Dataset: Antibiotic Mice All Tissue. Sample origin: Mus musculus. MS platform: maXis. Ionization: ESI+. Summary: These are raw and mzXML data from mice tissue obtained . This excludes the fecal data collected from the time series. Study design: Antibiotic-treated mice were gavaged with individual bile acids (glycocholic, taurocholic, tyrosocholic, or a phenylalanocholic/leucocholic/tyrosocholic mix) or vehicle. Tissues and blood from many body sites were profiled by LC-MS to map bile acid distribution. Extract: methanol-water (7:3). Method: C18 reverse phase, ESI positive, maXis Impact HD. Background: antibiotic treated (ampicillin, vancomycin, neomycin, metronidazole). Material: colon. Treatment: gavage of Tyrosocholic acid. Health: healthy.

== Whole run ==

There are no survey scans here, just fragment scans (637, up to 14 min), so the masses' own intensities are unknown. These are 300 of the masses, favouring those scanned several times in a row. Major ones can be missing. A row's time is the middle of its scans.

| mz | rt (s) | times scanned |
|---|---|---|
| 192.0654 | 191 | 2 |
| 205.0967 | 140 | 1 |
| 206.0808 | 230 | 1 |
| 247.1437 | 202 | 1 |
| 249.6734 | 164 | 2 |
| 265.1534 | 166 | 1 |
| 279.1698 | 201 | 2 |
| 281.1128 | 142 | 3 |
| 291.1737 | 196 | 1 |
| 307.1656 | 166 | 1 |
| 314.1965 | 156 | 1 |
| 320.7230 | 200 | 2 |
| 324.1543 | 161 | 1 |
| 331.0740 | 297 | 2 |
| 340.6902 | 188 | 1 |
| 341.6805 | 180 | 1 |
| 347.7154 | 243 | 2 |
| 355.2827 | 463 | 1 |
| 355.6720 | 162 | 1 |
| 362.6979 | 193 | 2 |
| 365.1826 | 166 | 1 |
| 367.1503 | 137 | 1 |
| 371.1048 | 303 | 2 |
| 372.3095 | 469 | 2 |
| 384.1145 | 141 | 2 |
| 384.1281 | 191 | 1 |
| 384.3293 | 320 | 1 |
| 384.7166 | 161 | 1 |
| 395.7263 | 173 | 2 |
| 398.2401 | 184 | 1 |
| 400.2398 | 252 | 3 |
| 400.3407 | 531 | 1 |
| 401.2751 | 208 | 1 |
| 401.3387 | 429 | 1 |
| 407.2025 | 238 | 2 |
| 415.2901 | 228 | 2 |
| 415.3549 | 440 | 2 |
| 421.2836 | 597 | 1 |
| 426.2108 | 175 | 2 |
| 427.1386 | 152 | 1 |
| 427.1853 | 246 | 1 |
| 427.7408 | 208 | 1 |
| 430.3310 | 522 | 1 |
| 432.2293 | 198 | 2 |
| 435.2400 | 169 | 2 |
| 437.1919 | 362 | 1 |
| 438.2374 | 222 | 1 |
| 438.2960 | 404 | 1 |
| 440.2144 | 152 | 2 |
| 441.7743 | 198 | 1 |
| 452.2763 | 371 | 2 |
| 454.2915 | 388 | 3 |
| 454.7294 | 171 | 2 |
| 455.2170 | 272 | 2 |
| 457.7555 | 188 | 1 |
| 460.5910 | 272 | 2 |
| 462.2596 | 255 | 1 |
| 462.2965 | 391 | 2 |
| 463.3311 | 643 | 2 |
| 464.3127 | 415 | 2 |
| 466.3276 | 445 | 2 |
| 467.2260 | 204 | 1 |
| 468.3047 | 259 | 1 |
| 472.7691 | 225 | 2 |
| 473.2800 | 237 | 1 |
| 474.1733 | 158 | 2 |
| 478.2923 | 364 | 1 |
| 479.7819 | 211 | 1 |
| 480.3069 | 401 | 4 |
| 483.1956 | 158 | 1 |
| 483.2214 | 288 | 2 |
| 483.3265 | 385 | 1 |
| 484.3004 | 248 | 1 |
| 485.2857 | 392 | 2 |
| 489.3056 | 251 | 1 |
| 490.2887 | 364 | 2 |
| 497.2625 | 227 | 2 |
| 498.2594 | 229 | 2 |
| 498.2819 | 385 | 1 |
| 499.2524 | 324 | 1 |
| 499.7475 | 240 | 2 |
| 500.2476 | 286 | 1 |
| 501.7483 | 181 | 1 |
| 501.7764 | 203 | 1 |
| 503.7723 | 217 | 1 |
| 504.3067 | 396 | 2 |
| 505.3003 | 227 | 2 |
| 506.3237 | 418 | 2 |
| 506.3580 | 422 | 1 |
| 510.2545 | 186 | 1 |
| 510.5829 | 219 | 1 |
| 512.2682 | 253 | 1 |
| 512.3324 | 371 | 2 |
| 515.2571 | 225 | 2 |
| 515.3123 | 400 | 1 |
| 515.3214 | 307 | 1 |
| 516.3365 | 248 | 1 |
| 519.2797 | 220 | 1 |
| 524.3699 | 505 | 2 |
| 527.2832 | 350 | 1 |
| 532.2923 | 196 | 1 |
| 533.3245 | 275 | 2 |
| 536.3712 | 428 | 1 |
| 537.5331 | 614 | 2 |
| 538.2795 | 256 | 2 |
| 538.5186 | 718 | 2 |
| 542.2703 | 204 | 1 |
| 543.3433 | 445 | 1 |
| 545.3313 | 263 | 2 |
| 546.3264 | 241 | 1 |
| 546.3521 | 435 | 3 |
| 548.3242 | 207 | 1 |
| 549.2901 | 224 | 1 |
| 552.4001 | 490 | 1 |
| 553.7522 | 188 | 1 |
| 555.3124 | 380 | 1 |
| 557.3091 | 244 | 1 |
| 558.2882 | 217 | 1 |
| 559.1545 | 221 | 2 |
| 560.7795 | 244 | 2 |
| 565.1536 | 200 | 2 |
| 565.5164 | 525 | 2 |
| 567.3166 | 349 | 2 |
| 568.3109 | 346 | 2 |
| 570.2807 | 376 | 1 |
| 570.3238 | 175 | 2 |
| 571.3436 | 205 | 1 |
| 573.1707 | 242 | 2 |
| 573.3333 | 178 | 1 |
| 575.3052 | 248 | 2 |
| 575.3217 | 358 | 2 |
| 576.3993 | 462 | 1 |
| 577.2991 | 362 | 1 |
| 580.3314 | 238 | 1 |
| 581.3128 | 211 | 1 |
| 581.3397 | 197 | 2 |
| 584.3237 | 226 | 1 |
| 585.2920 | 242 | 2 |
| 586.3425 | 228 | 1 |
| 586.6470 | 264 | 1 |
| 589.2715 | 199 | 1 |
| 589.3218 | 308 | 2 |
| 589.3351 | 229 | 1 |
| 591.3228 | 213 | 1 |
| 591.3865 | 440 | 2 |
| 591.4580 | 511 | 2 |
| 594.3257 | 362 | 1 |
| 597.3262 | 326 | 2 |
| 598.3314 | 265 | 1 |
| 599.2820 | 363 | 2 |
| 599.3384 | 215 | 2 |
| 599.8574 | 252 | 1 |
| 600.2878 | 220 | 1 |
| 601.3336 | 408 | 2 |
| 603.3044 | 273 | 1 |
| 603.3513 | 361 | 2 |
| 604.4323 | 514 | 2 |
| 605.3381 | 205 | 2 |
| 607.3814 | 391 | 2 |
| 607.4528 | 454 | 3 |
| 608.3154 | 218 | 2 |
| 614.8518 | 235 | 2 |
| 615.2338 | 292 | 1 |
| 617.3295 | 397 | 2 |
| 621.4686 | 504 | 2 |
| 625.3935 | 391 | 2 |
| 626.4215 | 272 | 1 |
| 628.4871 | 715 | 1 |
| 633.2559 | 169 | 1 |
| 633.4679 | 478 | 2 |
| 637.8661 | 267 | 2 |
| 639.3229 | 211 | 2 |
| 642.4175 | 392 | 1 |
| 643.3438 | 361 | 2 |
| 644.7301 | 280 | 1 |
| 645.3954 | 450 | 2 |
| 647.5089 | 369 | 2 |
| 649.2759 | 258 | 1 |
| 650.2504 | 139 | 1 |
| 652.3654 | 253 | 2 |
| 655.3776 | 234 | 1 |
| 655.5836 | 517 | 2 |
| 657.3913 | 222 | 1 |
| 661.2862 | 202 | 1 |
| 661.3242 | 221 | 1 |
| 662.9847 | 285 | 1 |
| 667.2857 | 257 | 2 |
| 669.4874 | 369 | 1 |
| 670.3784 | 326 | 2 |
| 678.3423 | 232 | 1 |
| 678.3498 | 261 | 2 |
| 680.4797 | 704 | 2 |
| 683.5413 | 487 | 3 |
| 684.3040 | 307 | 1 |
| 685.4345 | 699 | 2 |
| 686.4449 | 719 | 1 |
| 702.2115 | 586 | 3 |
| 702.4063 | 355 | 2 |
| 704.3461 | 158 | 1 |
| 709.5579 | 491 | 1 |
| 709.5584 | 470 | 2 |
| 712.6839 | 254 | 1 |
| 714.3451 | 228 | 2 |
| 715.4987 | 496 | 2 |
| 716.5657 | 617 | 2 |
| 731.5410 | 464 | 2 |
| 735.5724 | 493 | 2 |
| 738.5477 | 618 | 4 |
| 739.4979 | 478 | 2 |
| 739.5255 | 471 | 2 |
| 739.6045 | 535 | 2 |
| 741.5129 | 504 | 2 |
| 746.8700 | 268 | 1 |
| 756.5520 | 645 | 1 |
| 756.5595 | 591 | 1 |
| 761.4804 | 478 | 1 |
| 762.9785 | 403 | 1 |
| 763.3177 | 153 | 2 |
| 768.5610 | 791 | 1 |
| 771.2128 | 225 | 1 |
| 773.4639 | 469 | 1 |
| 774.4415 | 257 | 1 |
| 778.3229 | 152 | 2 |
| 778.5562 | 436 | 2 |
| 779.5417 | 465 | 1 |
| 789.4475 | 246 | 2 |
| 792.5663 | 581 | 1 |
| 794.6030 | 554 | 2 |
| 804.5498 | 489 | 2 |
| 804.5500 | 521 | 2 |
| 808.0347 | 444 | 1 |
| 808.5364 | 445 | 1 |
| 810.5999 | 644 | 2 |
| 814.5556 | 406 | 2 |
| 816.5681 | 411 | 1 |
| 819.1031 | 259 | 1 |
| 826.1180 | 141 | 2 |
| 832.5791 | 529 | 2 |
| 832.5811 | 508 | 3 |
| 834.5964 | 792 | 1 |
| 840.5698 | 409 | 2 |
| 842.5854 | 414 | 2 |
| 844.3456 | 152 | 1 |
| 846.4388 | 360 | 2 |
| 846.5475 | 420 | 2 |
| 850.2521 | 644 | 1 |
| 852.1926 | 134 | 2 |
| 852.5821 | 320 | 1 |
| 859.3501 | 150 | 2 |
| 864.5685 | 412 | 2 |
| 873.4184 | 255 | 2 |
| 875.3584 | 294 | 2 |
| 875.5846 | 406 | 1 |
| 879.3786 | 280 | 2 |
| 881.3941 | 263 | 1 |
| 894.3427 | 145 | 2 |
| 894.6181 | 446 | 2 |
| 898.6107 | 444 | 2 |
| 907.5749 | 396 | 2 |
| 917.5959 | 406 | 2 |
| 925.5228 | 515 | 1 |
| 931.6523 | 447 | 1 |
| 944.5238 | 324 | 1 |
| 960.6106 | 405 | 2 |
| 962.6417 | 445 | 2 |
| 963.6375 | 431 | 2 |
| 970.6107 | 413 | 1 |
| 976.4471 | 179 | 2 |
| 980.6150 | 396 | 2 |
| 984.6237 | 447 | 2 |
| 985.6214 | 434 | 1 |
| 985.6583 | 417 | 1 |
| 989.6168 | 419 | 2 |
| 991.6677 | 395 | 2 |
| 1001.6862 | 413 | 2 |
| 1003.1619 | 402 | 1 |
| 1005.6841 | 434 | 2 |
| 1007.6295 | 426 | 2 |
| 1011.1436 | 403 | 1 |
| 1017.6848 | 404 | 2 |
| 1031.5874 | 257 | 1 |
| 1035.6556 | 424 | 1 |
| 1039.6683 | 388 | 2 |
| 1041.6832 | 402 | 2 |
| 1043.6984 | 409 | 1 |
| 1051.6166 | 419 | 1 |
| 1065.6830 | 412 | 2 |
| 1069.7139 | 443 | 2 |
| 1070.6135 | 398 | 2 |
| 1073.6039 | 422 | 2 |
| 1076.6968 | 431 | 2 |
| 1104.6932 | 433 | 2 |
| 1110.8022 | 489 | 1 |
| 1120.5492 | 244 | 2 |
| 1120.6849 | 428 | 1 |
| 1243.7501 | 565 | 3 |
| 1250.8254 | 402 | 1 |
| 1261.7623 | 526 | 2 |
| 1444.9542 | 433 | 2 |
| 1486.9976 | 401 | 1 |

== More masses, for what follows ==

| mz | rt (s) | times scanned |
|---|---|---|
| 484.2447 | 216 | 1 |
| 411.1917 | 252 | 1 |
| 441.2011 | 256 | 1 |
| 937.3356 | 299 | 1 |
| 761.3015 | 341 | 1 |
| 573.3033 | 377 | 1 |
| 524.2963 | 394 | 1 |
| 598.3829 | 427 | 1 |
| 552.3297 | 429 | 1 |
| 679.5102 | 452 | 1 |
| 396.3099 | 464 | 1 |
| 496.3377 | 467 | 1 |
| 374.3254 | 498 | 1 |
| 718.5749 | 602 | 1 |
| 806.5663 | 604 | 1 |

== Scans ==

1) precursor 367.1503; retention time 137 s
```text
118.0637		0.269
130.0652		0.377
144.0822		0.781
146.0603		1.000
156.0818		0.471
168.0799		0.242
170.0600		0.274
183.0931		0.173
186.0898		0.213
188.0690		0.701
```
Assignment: Likely 1-beta-D-Glucopyranosyl-L-tryptophan, NC(Cc1cn(C2OC(CO)C(O)C(O)C2O)c2ccccc12)C(=O)O or a close isomer (C17H22N2O7, [M+H]+). Likely class: Nucleoside and nucleotide analogues.
Chance of each structure for C17H22N2O7 [M+H]+: 1-beta-D-Glucopyranosyl-L-tryptophan, NC(Cc1cn(C2OC(CO)C(O)C(O)C2O)c2ccccc12)C(=O)O: 0.33 | Tryptophan 2-C-mannoside, NC(Cc1c(C2OC(CO)C(O)C(O)C2O)[nH]c2ccccc12)C(=O)O: 0.25 | NC(Cc1c[nH]c2ccccc12)C(=O)OC1C(O)OC(CO)C(O)C1O: 0.05 | O=C(O)C(Cc1c[nH]c2ccccc12)NC1OC(CO)C(O)C(O)C1O: 0.03 | other: 0.34
Peaks: 118.0637 C8H8N+ | 130.0652 C9H8N+ | 146.0603 C9H8NO+ | 168.0799 C12H10N+ | 170.0600 C11H8NO+ | 186.0898 C12H12NO+ | 188.0690 C11H10NO2+

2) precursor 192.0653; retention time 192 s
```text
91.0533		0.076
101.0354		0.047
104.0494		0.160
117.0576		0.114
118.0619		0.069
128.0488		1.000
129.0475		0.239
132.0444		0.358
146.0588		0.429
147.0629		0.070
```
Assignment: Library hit: (2-oxo-2,3-dihydro-1H-indol-3-yl)acetic acid; C10H9NO3; [M+H]+; O=C(O)CC1C(=O)Nc2ccccc21. Could also be 2-oxo-1,2,3,4-tetrahydroquinoline-4-carboxylic acid (O=C1CC(C(=O)O)c2ccccc2N1).
Peaks: 91.0533 C7H7+ | 104.0494 C7H6N+ | 117.0576 C8H7N+• | 128.0488 C9H6N+ | 132.0444 C8H6NO+ | 146.0588 C9H8NO+

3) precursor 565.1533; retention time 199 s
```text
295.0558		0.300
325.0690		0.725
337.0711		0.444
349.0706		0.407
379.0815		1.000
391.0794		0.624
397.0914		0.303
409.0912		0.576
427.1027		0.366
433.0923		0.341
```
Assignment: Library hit: Isoschaftoside; C26H28O14; [M+H]+; O=c1cc(-c2ccc(O)cc2)oc2c(C3OC(CO)C(O)C(O)C3O)c(O)c(C3OCC(O)C(O)C3O)c(O)c12.
Peaks: 325.0690 C18H13O6+ | 397.0914 C21H17O8+ | 427.1027 C22H19O9+ | 433.0923 C24H17O8+

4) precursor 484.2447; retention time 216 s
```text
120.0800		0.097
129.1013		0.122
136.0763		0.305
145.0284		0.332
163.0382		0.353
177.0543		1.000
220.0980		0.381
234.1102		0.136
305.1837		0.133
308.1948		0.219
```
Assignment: Likely Caffeoyl,feruloyl-spermidine, COc1cc(C=CC(=O)NCCCCNCCCNC(=O)C=Cc2ccc(O)c(O)c2)ccc1O or a close isomer (C26H33N3O6, [M+H]+).
Chance of each structure for C26H33N3O6 [M+H]+: Caffeoyl,feruloyl-spermidine, COc1cc(C=CC(=O)NCCCCNCCCNC(=O)C=Cc2ccc(O)c(O)c2)ccc1O: 0.18 | COc1cc(C=CC(=O)N(CCCCN)CCCNC(=O)C=Cc2ccc(O)c(O)c2)ccc1O (in silico): 0.03 | other: 0.79
Peaks: 120.0800 C8H10N+ | 129.1013 C6H13N2O+ | 145.0284 C9H5O2+ | 163.0382 C9H7O3+ | 177.0543 C10H9O3+ | 220.0980 C15H12N2+• | 234.1102 C13H16NO3+ | 305.1837 C17H25N2O3+ | 308.1948 C16H26N3O3+

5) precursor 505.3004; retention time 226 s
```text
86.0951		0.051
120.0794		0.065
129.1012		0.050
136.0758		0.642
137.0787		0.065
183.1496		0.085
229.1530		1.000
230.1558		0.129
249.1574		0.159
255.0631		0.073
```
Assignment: [M+H]+ of C26H40N4O6; a weak lead is CCC(C)C(NC(=O)C1CCCN1C(=O)C(NC(=O)C(N)Cc1ccc(O)cc1)C(C)CC)C(=O)O or something close to it.
Chance of each structure for C26H40N4O6 [M+H]+: CCC(C)C(NC(=O)C1CCCN1C(=O)C(NC(=O)C(N)Cc1ccc(O)cc1)C(C)CC)C(=O)O: 0.38 | CCC(C)C(NC(=O)C1CCCN1C(=O)C(CC(C)C)NC(=O)C(N)Cc1ccc(O)cc1)C(=O)O (in silico): 0.03 | CCC(C)C(NC(=O)C(N)Cc1ccc(O)cc1)C(=O)N1CCCC1C(=O)NC(CC(C)C)C(=O)O (in silico): 0.03 | other: 0.56
Peaks: 86.0951 C5H12N+ | 120.0794 C8H10N+ | 129.1012 C6H13N2O+ | 136.0758 C8H10NO+ | 229.1530 C11H21N2O3+ | 249.1574 C14H21N2O2+ | 255.0631 C15H11O4+

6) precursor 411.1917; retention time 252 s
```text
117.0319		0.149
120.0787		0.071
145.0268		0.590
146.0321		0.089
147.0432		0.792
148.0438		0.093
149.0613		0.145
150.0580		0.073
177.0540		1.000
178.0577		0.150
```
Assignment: Likely COc1cc(C=CC(=O)NCCCCNC(=O)C=Cc2ccc(O)cc2)ccc1O (C23H26N2O5, [M+H]+).
Chance of each structure for C23H26N2O5 [M+H]+: COc1cc(C=CC(=O)NCCCCNC(=O)C=Cc2ccc(O)cc2)ccc1O: 0.76 | other: 0.24
Peaks: 145.0268 C9H5O2+ | 147.0432 C9H7O2+ coumaroyl acylium | 177.0540 C10H9O3+ feruloyl acylium

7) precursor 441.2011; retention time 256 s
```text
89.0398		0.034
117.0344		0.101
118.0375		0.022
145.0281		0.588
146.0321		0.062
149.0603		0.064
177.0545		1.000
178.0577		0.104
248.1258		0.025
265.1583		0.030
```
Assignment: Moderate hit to Diferuloyl putrescine, COc1cc(C=CC(=O)NCCCCNC(=O)C=Cc2ccc(O)c(OC)c2)ccc1O; C24H28N2O6 as [M+H]+. The formula is firmer than the structure.
Peaks: 145.0281 C9H5O2+ | 177.0545 C10H9O3+ | 248.1258 C14H18NO3+ | 265.1583 C19H21O+

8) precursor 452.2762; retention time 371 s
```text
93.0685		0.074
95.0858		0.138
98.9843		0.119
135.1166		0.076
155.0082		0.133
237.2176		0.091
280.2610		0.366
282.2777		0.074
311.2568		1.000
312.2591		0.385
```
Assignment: lysophosphatidylethanolamine; LPE 16:1; C21H42NO7P; [M+H]+.
Peaks: 95.0858 C7H11+ | 98.9843 H4O4P+ | 135.1166 C10H15+ | 280.2610 C18H34NO+ | 282.2777 C18H36NO+ | 311.2568 C19H35O3+

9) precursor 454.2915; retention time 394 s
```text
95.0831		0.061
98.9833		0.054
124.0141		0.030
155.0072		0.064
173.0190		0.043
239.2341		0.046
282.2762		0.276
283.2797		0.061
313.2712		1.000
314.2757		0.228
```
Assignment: LPE 16:0, C21H44NO7P, [M+H]+; lysophosphatidylethanolamine by its class-specific fragments. The spectrum gives chain length, not branching or attachment site.
Peaks: 98.9833 H4O4P+ | 282.2762 C18H36NO+ | 313.2712 C19H37O3+

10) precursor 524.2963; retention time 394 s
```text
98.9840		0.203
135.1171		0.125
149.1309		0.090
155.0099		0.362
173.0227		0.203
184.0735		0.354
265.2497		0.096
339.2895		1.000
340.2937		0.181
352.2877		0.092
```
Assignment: Lipid LPS 18:1 (C24H46NO9P, [M+H]+); chains and positions are not fixed.
Peaks: 98.9840 H4O4P+ | 135.1171 C10H15+ | 149.1309 C11H17+ | 155.0099 C3H8O5P+ | 184.0735 C5H15NO4P+ | 339.2895 C21H39O3+

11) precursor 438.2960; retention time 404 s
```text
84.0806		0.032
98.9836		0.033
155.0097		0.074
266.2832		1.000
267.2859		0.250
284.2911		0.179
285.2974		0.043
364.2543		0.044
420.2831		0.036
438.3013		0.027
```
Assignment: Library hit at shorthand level: LPE O-16:1 | C21H44NO6P | [M+H]+.
Peaks: 84.0806 C5H10N+ | 98.9836 H4O4P+ | 155.0097 C3H8O5P+ | 266.2832 C18H36N+ | 420.2831 C21H43NO5P+

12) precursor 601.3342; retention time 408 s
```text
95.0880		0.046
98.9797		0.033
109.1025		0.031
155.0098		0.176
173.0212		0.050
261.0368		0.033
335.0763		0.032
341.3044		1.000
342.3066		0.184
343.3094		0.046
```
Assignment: Probably LPI 18:0, C27H53O12P, as [M+H]+.
Peaks: 155.0098 C3H8O5P+ | 173.0212 C3H10O6P+ | 341.3044 C21H41O3+

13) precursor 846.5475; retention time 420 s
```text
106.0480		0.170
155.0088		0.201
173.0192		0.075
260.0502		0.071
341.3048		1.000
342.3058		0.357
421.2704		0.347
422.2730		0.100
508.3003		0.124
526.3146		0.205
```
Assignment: A weak lead: PS 38:3;O2, C44H80NO12P, [M+H]+.
Peaks: 155.0088 C3H8O5P+ | 173.0192 C3H10O6P+ | 341.3048 C21H41O3+ | 508.3003 C24H47NO8P+ | 526.3146 C24H49NO9P+

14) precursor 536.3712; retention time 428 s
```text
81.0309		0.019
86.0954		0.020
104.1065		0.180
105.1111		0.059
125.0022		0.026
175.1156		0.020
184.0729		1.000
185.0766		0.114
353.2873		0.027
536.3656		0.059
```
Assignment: Level 3: LPC 19:1 | C27H54NO7P | [M+H]+.
Peaks: 104.1065 C5H14NO+ | 184.0729 C5H15NO4P+ | 536.3656 precursor

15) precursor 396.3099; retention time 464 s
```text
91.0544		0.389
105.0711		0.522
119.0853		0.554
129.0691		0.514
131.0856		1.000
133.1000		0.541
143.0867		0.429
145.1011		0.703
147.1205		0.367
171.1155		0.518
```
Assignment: A weak lead: MG 20:4, C23H38O4, [M+NH4]+.
Peaks: 91.0544 C7H7+ | 119.0853 C9H11+ | 129.0691 C10H9+ | 131.0856 C10H11+ | 133.1000 C10H13+ | 145.1011 C11H13+ | 171.1155 C13H15+

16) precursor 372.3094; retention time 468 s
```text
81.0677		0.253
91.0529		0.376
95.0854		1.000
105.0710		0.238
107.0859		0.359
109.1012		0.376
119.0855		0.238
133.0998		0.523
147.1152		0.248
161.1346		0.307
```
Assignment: Tentative: MG 18:2 (C21H38O4, [M+NH4]+).
Peaks: 91.0529 C7H7+ | 95.0854 C7H11+ | 107.0859 C8H11+ | 109.1012 C8H13+ | 119.0855 C9H11+ | 133.0998 C10H13+ | 147.1152 C11H15+

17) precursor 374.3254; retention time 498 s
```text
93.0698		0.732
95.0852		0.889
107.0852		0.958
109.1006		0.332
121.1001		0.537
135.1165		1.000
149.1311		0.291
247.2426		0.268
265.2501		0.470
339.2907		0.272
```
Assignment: Probably MG 18:1, C21H40O4, as [M+NH4]+.
Peaks: 93.0698 C7H9+ | 95.0852 C7H11+ | 107.0852 C8H11+ | 109.1006 C8H13+ | 121.1001 C9H13+ | 135.1165 C10H15+ | 149.1311 C11H17+ | 265.2501 C18H33O+

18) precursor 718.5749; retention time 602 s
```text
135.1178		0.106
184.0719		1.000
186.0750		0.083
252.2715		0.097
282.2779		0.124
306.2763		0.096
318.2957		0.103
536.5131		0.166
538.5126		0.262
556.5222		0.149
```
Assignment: Lipid: PC O-32:1 (C40H80NO7P, [M+H]+).
Peaks: 184.0719 C5H15NO4P+ | 282.2779 C18H36NO+ | 306.2763 C20H36NO+

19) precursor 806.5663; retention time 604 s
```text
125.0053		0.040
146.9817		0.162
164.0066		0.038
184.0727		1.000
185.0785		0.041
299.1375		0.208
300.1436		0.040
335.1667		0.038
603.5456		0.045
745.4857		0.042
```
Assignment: Lipid PC 38:6 (C46H80NO8P, [M+H]+); chains and positions are not fixed. This scan alone may not settle the call.
Peaks: 184.0727 C5H15NO4P+

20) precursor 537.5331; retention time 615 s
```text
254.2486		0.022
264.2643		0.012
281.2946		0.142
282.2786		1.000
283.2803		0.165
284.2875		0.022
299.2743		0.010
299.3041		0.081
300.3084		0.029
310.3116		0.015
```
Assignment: [M+H]+ of C34H68N2O2; a weak lead is N-[2-(hexadecanoylamino)ethyl]hexadecanamide, CCCCCCCCCCCCCCCC(=O)NCCNC(=O)CCCCCCCCCCCCCCC or something close to it. Likely class: Fatty Acyls.
Peaks: 281.2946 C18H37N2+ | 282.2786 C18H36NO+ | 299.3041 C18H39N2O+

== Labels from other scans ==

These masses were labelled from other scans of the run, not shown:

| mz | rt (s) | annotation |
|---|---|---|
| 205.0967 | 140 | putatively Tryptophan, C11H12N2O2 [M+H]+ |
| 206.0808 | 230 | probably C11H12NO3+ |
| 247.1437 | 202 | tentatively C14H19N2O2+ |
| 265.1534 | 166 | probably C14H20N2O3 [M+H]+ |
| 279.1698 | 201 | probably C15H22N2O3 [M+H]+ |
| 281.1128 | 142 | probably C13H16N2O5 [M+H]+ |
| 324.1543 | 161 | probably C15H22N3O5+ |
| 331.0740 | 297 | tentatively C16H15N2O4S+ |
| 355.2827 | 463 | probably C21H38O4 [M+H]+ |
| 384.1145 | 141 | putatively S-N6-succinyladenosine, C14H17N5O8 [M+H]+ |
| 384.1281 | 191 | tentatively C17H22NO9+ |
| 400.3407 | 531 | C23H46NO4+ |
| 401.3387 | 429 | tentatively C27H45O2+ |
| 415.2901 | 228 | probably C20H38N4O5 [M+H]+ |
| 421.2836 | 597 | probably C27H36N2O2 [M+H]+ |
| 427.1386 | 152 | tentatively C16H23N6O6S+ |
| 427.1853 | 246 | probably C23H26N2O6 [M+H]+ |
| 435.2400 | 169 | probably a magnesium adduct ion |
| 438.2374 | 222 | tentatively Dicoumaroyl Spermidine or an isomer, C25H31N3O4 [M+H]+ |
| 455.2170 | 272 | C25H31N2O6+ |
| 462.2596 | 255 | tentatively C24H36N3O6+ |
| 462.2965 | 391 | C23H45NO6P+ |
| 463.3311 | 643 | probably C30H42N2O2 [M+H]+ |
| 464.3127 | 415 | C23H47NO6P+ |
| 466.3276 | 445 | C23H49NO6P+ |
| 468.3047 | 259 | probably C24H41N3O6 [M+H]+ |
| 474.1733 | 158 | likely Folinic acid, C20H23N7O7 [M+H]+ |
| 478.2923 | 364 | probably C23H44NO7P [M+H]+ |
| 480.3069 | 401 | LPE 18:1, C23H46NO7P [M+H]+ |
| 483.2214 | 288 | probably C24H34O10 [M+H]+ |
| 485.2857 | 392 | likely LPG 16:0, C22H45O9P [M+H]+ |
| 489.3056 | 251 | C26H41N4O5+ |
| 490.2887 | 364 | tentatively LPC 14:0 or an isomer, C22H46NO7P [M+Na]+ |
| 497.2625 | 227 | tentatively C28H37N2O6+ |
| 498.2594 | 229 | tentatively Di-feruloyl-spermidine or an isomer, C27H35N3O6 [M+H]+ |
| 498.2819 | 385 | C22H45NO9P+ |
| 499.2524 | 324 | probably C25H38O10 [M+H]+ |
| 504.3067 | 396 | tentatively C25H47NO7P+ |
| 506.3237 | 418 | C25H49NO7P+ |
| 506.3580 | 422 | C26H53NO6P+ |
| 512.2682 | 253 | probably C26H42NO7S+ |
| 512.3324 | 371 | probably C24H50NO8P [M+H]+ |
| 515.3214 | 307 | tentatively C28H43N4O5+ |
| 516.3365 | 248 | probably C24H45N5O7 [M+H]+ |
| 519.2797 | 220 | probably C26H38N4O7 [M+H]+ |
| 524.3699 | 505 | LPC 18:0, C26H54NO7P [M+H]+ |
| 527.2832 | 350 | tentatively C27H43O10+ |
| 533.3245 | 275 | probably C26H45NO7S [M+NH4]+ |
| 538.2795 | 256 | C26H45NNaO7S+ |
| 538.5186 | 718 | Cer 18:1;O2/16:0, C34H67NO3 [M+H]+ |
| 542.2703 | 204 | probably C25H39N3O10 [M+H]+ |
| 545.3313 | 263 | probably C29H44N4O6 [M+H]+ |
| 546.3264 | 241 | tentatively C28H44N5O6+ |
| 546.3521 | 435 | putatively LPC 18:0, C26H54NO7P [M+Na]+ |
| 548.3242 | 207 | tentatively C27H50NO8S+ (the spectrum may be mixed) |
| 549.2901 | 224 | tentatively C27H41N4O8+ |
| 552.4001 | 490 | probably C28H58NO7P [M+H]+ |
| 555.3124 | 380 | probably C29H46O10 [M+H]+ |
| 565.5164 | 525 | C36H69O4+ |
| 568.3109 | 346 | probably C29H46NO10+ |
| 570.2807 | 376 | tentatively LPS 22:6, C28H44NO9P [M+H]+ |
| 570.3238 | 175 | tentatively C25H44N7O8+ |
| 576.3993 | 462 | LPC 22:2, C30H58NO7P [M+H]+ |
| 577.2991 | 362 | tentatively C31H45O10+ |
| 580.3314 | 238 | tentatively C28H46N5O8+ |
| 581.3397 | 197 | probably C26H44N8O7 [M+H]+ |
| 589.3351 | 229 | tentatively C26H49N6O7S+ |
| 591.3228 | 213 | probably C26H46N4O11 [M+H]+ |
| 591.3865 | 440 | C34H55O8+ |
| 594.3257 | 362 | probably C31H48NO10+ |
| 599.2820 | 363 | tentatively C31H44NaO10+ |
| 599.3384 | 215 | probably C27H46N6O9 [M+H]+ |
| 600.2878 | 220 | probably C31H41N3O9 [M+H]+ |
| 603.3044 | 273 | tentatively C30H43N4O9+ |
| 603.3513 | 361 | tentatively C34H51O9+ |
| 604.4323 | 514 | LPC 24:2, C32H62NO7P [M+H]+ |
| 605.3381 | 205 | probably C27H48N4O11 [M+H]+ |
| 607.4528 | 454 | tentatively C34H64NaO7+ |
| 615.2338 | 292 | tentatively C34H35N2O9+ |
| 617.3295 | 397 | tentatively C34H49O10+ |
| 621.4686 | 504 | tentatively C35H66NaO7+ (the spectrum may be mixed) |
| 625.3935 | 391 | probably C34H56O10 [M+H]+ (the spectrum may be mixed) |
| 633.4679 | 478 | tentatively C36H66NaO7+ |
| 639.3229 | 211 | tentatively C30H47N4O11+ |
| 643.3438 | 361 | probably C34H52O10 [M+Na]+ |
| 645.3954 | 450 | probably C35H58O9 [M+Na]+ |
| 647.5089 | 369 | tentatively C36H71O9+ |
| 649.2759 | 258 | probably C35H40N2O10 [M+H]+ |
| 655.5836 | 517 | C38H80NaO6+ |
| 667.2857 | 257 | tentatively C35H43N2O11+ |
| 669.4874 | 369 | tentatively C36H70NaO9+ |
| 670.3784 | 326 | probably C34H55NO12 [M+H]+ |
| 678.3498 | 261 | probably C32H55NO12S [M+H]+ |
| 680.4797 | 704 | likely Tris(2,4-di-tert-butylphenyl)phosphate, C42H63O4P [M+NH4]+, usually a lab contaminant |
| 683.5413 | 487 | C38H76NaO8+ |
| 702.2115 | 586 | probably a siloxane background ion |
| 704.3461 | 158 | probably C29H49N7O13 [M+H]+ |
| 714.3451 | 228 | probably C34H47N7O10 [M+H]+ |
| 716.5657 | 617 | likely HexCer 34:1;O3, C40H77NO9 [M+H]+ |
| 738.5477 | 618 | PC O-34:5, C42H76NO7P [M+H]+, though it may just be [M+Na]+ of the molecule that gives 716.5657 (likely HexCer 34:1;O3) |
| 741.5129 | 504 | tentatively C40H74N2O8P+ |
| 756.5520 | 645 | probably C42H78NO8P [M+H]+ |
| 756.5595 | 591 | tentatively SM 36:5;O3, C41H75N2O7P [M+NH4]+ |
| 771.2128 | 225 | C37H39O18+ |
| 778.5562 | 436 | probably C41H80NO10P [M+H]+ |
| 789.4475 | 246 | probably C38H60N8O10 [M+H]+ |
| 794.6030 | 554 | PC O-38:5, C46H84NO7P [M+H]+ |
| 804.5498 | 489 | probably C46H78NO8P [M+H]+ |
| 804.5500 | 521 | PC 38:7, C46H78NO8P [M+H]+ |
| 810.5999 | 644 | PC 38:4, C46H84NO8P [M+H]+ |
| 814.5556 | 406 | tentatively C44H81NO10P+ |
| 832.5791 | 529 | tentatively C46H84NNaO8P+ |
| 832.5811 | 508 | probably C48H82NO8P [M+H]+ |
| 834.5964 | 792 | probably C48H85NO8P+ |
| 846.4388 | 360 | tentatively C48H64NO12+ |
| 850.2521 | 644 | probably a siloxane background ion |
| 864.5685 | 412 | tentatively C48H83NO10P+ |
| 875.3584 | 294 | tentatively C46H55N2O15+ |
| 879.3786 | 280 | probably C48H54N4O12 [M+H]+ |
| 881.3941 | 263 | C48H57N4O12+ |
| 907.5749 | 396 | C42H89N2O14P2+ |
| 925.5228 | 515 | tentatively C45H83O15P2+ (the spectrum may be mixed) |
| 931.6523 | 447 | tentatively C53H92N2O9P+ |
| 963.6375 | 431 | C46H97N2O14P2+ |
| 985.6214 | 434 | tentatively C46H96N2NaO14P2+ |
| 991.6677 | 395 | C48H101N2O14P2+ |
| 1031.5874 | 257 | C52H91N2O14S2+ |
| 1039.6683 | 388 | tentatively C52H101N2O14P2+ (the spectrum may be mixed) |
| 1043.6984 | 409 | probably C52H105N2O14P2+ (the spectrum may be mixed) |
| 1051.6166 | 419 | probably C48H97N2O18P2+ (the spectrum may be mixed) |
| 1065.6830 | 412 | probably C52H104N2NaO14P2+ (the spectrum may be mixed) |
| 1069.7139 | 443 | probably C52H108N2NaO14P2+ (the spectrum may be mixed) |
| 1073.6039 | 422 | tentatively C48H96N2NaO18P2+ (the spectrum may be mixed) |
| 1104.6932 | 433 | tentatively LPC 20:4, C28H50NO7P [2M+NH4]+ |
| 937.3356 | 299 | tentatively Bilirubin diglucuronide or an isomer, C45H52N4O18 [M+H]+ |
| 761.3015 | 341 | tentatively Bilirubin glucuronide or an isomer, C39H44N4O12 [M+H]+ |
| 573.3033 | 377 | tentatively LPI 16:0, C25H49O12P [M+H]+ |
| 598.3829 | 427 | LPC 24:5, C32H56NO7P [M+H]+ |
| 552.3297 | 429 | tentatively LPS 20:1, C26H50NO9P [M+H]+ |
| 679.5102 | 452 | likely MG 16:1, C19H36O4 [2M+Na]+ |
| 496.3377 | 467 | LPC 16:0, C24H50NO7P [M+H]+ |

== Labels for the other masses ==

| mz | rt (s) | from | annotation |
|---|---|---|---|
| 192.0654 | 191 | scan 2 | putatively (2-oxo-2,3-dihydro-1H-indol-3-yl)acetic acid or an isomer, C10H9NO3 [M+H]+ |
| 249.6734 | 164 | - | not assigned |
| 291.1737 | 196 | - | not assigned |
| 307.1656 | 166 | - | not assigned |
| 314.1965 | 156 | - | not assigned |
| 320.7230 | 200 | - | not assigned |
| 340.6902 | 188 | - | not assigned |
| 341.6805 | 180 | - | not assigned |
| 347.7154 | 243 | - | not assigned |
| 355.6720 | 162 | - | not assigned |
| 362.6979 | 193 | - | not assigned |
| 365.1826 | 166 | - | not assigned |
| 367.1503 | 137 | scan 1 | likely 1-beta-D-Glucopyranosyl-L-tryptophan or an isomer, C17H22N2O7 [M+H]+ |
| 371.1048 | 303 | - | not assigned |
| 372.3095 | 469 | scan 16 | tentatively MG 18:2 or an isomer, C21H38O4 [M+NH4]+ |
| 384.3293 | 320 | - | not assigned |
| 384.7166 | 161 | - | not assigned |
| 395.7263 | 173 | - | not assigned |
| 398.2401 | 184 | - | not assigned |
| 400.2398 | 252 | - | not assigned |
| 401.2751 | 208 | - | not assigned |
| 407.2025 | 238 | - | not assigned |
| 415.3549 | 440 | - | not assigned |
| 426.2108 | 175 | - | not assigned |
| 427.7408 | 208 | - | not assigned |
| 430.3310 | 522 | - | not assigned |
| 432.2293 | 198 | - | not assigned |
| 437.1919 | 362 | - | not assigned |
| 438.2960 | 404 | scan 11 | putatively LPE O-16:1, C21H44NO6P [M+H]+ |
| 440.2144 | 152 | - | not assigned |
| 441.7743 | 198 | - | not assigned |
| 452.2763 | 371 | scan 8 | LPE 16:1, C21H42NO7P [M+H]+ |
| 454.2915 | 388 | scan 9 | LPE 16:0, C21H44NO7P [M+H]+ |
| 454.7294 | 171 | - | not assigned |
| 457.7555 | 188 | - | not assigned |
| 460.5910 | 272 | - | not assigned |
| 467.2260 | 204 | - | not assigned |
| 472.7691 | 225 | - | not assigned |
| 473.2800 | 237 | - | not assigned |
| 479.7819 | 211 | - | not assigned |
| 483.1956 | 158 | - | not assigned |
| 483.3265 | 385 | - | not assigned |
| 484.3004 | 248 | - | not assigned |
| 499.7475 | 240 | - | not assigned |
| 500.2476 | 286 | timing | probably [M+NH4]+ of the molecule that gives 483.2214 (C24H34O10) |
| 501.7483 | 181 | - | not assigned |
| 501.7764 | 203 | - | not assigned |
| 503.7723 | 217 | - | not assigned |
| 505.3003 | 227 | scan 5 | tentatively CCC(C)C(NC(=O)C1CCCN1C(=O)C(NC(=O)C(N)Cc1ccc(O)cc1)C(C)CC)C(=O)O or an isomer, C26H40N4O6 [M+H]+ |
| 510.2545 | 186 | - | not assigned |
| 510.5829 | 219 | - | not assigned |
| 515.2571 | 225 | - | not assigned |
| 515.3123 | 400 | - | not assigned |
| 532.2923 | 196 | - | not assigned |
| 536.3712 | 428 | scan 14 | LPC 19:1, C27H54NO7P [M+H]+ |
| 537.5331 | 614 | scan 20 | tentatively N-[2-(hexadecanoylamino)ethyl]hexadecanamide or an isomer, C34H68N2O2 [M+H]+, usually a lab contaminant |
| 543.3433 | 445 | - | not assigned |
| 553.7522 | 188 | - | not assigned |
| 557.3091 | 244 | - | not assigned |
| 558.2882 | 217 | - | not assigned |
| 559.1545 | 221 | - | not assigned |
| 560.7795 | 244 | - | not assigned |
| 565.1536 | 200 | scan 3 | putatively Isoschaftoside, C26H28O14 [M+H]+ |
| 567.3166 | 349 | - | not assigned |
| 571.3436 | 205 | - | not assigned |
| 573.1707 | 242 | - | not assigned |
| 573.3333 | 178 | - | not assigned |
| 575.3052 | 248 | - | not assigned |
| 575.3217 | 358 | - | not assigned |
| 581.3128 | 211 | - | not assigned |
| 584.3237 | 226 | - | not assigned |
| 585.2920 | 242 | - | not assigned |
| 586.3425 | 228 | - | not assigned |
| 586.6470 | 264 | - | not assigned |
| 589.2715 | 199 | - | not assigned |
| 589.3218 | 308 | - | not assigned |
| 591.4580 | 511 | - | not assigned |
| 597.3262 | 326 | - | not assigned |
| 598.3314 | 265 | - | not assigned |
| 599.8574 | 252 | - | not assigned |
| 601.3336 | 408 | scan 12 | likely LPI 18:0, C27H53O12P [M+H]+ |
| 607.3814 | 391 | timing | probably [M+H-H2O]+ of the molecule that gives 625.3935 (C34H56O10) |
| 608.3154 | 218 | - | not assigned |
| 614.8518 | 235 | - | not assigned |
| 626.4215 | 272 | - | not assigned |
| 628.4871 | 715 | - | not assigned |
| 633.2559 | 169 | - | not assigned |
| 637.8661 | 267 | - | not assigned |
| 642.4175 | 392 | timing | probably [M+NH4]+ of the molecule that gives 625.3935 (C34H56O10) |
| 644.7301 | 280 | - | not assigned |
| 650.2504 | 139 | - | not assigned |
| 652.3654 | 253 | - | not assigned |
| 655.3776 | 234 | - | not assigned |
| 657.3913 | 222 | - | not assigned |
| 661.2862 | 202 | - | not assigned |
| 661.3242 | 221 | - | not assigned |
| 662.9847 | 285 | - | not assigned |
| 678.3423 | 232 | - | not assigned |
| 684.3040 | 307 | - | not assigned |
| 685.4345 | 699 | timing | probably [M+Na]+ of the molecule that gives 680.4797 (likely Tris(2,4-di-tert-butylphenyl)phosphate), usually a lab contaminant |
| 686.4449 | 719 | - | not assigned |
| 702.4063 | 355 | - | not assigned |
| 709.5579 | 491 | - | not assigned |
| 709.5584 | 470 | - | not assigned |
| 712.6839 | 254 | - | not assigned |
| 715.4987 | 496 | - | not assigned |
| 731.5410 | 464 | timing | probably [2M+Na]+ of the molecule that gives 355.2827 (C21H38O4) |
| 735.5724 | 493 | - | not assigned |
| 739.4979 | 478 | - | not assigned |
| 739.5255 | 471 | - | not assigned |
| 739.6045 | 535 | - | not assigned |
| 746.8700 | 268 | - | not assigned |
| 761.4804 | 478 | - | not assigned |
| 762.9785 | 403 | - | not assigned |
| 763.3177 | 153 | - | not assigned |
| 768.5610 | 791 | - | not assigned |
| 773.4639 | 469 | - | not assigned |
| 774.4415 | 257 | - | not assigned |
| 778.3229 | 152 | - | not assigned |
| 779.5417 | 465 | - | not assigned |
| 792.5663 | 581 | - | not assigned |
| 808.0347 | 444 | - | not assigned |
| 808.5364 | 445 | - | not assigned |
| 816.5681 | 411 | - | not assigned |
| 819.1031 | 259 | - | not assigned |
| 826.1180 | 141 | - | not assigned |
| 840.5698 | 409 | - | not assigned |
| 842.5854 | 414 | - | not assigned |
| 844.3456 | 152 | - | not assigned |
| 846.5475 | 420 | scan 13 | tentatively PS 38:3;O2, C44H80NO12P [M+H]+ |
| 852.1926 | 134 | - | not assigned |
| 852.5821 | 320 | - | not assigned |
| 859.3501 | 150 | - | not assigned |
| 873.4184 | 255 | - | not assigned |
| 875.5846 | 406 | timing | probably [2M+H]+ of the molecule that gives 438.2960 (putatively LPE O-16:1) |
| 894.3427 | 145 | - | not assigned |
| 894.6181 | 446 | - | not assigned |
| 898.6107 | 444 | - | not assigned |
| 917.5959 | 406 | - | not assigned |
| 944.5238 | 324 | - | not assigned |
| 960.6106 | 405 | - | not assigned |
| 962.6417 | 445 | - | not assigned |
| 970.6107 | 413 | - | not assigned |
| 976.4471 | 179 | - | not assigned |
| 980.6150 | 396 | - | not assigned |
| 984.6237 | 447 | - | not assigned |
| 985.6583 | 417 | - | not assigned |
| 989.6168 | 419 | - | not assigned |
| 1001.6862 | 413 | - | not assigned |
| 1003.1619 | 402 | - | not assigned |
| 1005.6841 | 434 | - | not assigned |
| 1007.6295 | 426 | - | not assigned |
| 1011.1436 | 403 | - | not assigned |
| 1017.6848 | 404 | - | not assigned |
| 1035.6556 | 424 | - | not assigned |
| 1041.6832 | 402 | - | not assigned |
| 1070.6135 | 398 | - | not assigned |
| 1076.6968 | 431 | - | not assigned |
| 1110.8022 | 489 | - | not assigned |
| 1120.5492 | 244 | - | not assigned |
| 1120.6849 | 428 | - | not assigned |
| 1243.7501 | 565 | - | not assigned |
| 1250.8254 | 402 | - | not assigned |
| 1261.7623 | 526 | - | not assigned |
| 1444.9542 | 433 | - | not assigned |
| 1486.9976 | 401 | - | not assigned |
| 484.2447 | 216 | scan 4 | likely Caffeoyl,feruloyl-spermidine or an isomer, C26H33N3O6 [M+H]+ |
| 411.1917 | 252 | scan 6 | likely COc1cc(C=CC(=O)NCCCCNC(=O)C=Cc2ccc(O)cc2)ccc1O, C23H26N2O5 [M+H]+ |
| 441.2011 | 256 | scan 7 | tentatively Diferuloyl putrescine or an isomer, C24H28N2O6 [M+H]+ |
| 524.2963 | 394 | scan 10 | LPS 18:1, C24H46NO9P [M+H]+ |
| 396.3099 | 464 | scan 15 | tentatively MG 20:4, C23H38O4 [M+NH4]+ |
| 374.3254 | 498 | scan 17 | likely MG 18:1, C21H40O4 [M+NH4]+ |
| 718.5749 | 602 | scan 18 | PC O-32:1, C40H80NO7P [M+H]+ |
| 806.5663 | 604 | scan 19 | likely PC 38:6, C46H80NO8P [M+H]+ |

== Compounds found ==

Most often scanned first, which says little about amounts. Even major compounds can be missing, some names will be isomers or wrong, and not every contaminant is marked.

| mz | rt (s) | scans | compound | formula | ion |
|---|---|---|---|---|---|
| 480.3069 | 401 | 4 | LPE 18:1 | C23H46NO7P | [M+H]+ |
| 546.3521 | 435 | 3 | putatively LPC 18:0 | C26H54NO7P | [M+Na]+ |
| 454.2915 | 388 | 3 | LPE 16:0 | C21H44NO7P | [M+H]+ |
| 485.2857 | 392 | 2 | likely LPG 16:0 | C22H45O9P | [M+H]+ |
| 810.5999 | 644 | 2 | PC 38:4 | C46H84NO8P | [M+H]+ |
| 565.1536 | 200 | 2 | putatively Isoschaftoside | C26H28O14 | [M+H]+ |
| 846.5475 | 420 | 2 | tentatively PS 38:3;O2 | C44H80NO12P | [M+H]+ |
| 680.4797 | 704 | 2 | likely Tris(2,4-di-tert-butylphenyl)phosphate, usually a lab contaminant | C42H63O4P | [M+NH4]+ |
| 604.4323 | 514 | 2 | LPC 24:2 | C32H62NO7P | [M+H]+ |
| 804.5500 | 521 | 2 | PC 38:7 | C46H78NO8P | [M+H]+ |
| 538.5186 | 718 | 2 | Cer 18:1;O2/16:0 | C34H67NO3 | [M+H]+ |
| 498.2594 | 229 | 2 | tentatively Di-feruloyl-spermidine or an isomer | C27H35N3O6 | [M+H]+ |
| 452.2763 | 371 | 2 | LPE 16:1 | C21H42NO7P | [M+H]+ |
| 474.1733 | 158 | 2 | likely Folinic acid | C20H23N7O7 | [M+H]+ |
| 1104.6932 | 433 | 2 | tentatively LPC 20:4 | C28H50NO7P | [2M+NH4]+ |
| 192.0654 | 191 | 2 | putatively (2-oxo-2,3-dihydro-1H-indol-3-yl)acetic acid or an isomer | C10H9NO3 | [M+H]+ |
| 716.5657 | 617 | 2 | likely HexCer 34:1;O3 | C40H77NO9 | [M+H]+ |
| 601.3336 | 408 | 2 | likely LPI 18:0 | C27H53O12P | [M+H]+ |
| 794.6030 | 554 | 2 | PC O-38:5 | C46H84NO7P | [M+H]+ |
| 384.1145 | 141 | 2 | putatively S-N6-succinyladenosine | C14H17N5O8 | [M+H]+ |
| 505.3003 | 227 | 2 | tentatively CCC(C)C(NC(=O)C1CCCN1C(=O)C(NC(=O)C(N)Cc1ccc(O)cc1)C(C)CC)C(=O)O or an isomer | C26H40N4O6 | [M+H]+ |
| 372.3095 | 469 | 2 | tentatively MG 18:2 or an isomer | C21H38O4 | [M+NH4]+ |
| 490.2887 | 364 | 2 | tentatively LPC 14:0 or an isomer | C22H46NO7P | [M+Na]+ |
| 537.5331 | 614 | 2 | tentatively N-[2-(hexadecanoylamino)ethyl]hexadecanamide or an isomer, usually a lab contaminant | C34H68N2O2 | [M+H]+ |
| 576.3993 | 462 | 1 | LPC 22:2 | C30H58NO7P | [M+H]+ |
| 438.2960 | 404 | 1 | putatively LPE O-16:1 | C21H44NO6P | [M+H]+ |
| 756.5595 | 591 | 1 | tentatively SM 36:5;O3 | C41H75N2O7P | [M+NH4]+ |
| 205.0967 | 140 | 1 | putatively Tryptophan | C11H12N2O2 | [M+H]+ |
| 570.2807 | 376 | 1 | tentatively LPS 22:6 | C28H44NO9P | [M+H]+ |
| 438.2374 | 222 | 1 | tentatively Dicoumaroyl Spermidine or an isomer | C25H31N3O4 | [M+H]+ |
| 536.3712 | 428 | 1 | LPC 19:1 | C27H54NO7P | [M+H]+ |
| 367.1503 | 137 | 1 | likely 1-beta-D-Glucopyranosyl-L-tryptophan or an isomer | C17H22N2O7 | [M+H]+ |
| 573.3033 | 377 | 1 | tentatively LPI 16:0 | C25H49O12P | [M+H]+ |
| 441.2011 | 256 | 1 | tentatively Diferuloyl putrescine or an isomer | C24H28N2O6 | [M+H]+ |
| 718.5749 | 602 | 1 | PC O-32:1 | C40H80NO7P | [M+H]+ |
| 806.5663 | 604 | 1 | likely PC 38:6 | C46H80NO8P | [M+H]+ |
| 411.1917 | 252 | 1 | likely COc1cc(C=CC(=O)NCCCCNC(=O)C=Cc2ccc(O)cc2)ccc1O | C23H26N2O5 | [M+H]+ |
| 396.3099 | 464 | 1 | tentatively MG 20:4 | C23H38O4 | [M+NH4]+ |
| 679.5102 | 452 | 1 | likely MG 16:1 | C19H36O4 | [2M+Na]+ |
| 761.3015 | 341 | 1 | tentatively Bilirubin glucuronide or an isomer | C39H44N4O12 | [M+H]+ |
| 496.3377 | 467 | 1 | LPC 16:0 | C24H50NO7P | [M+H]+ |
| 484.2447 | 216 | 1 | likely Caffeoyl,feruloyl-spermidine or an isomer | C26H33N3O6 | [M+H]+ |
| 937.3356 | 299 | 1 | tentatively Bilirubin diglucuronide or an isomer | C45H52N4O18 | [M+H]+ |
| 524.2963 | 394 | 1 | LPS 18:1 | C24H46NO9P | [M+H]+ |
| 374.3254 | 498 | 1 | likely MG 18:1 | C21H40O4 | [M+NH4]+ |
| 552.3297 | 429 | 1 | tentatively LPS 20:1 | C26H50NO9P | [M+H]+ |
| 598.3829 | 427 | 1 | LPC 24:5 | C32H56NO7P | [M+H]+ |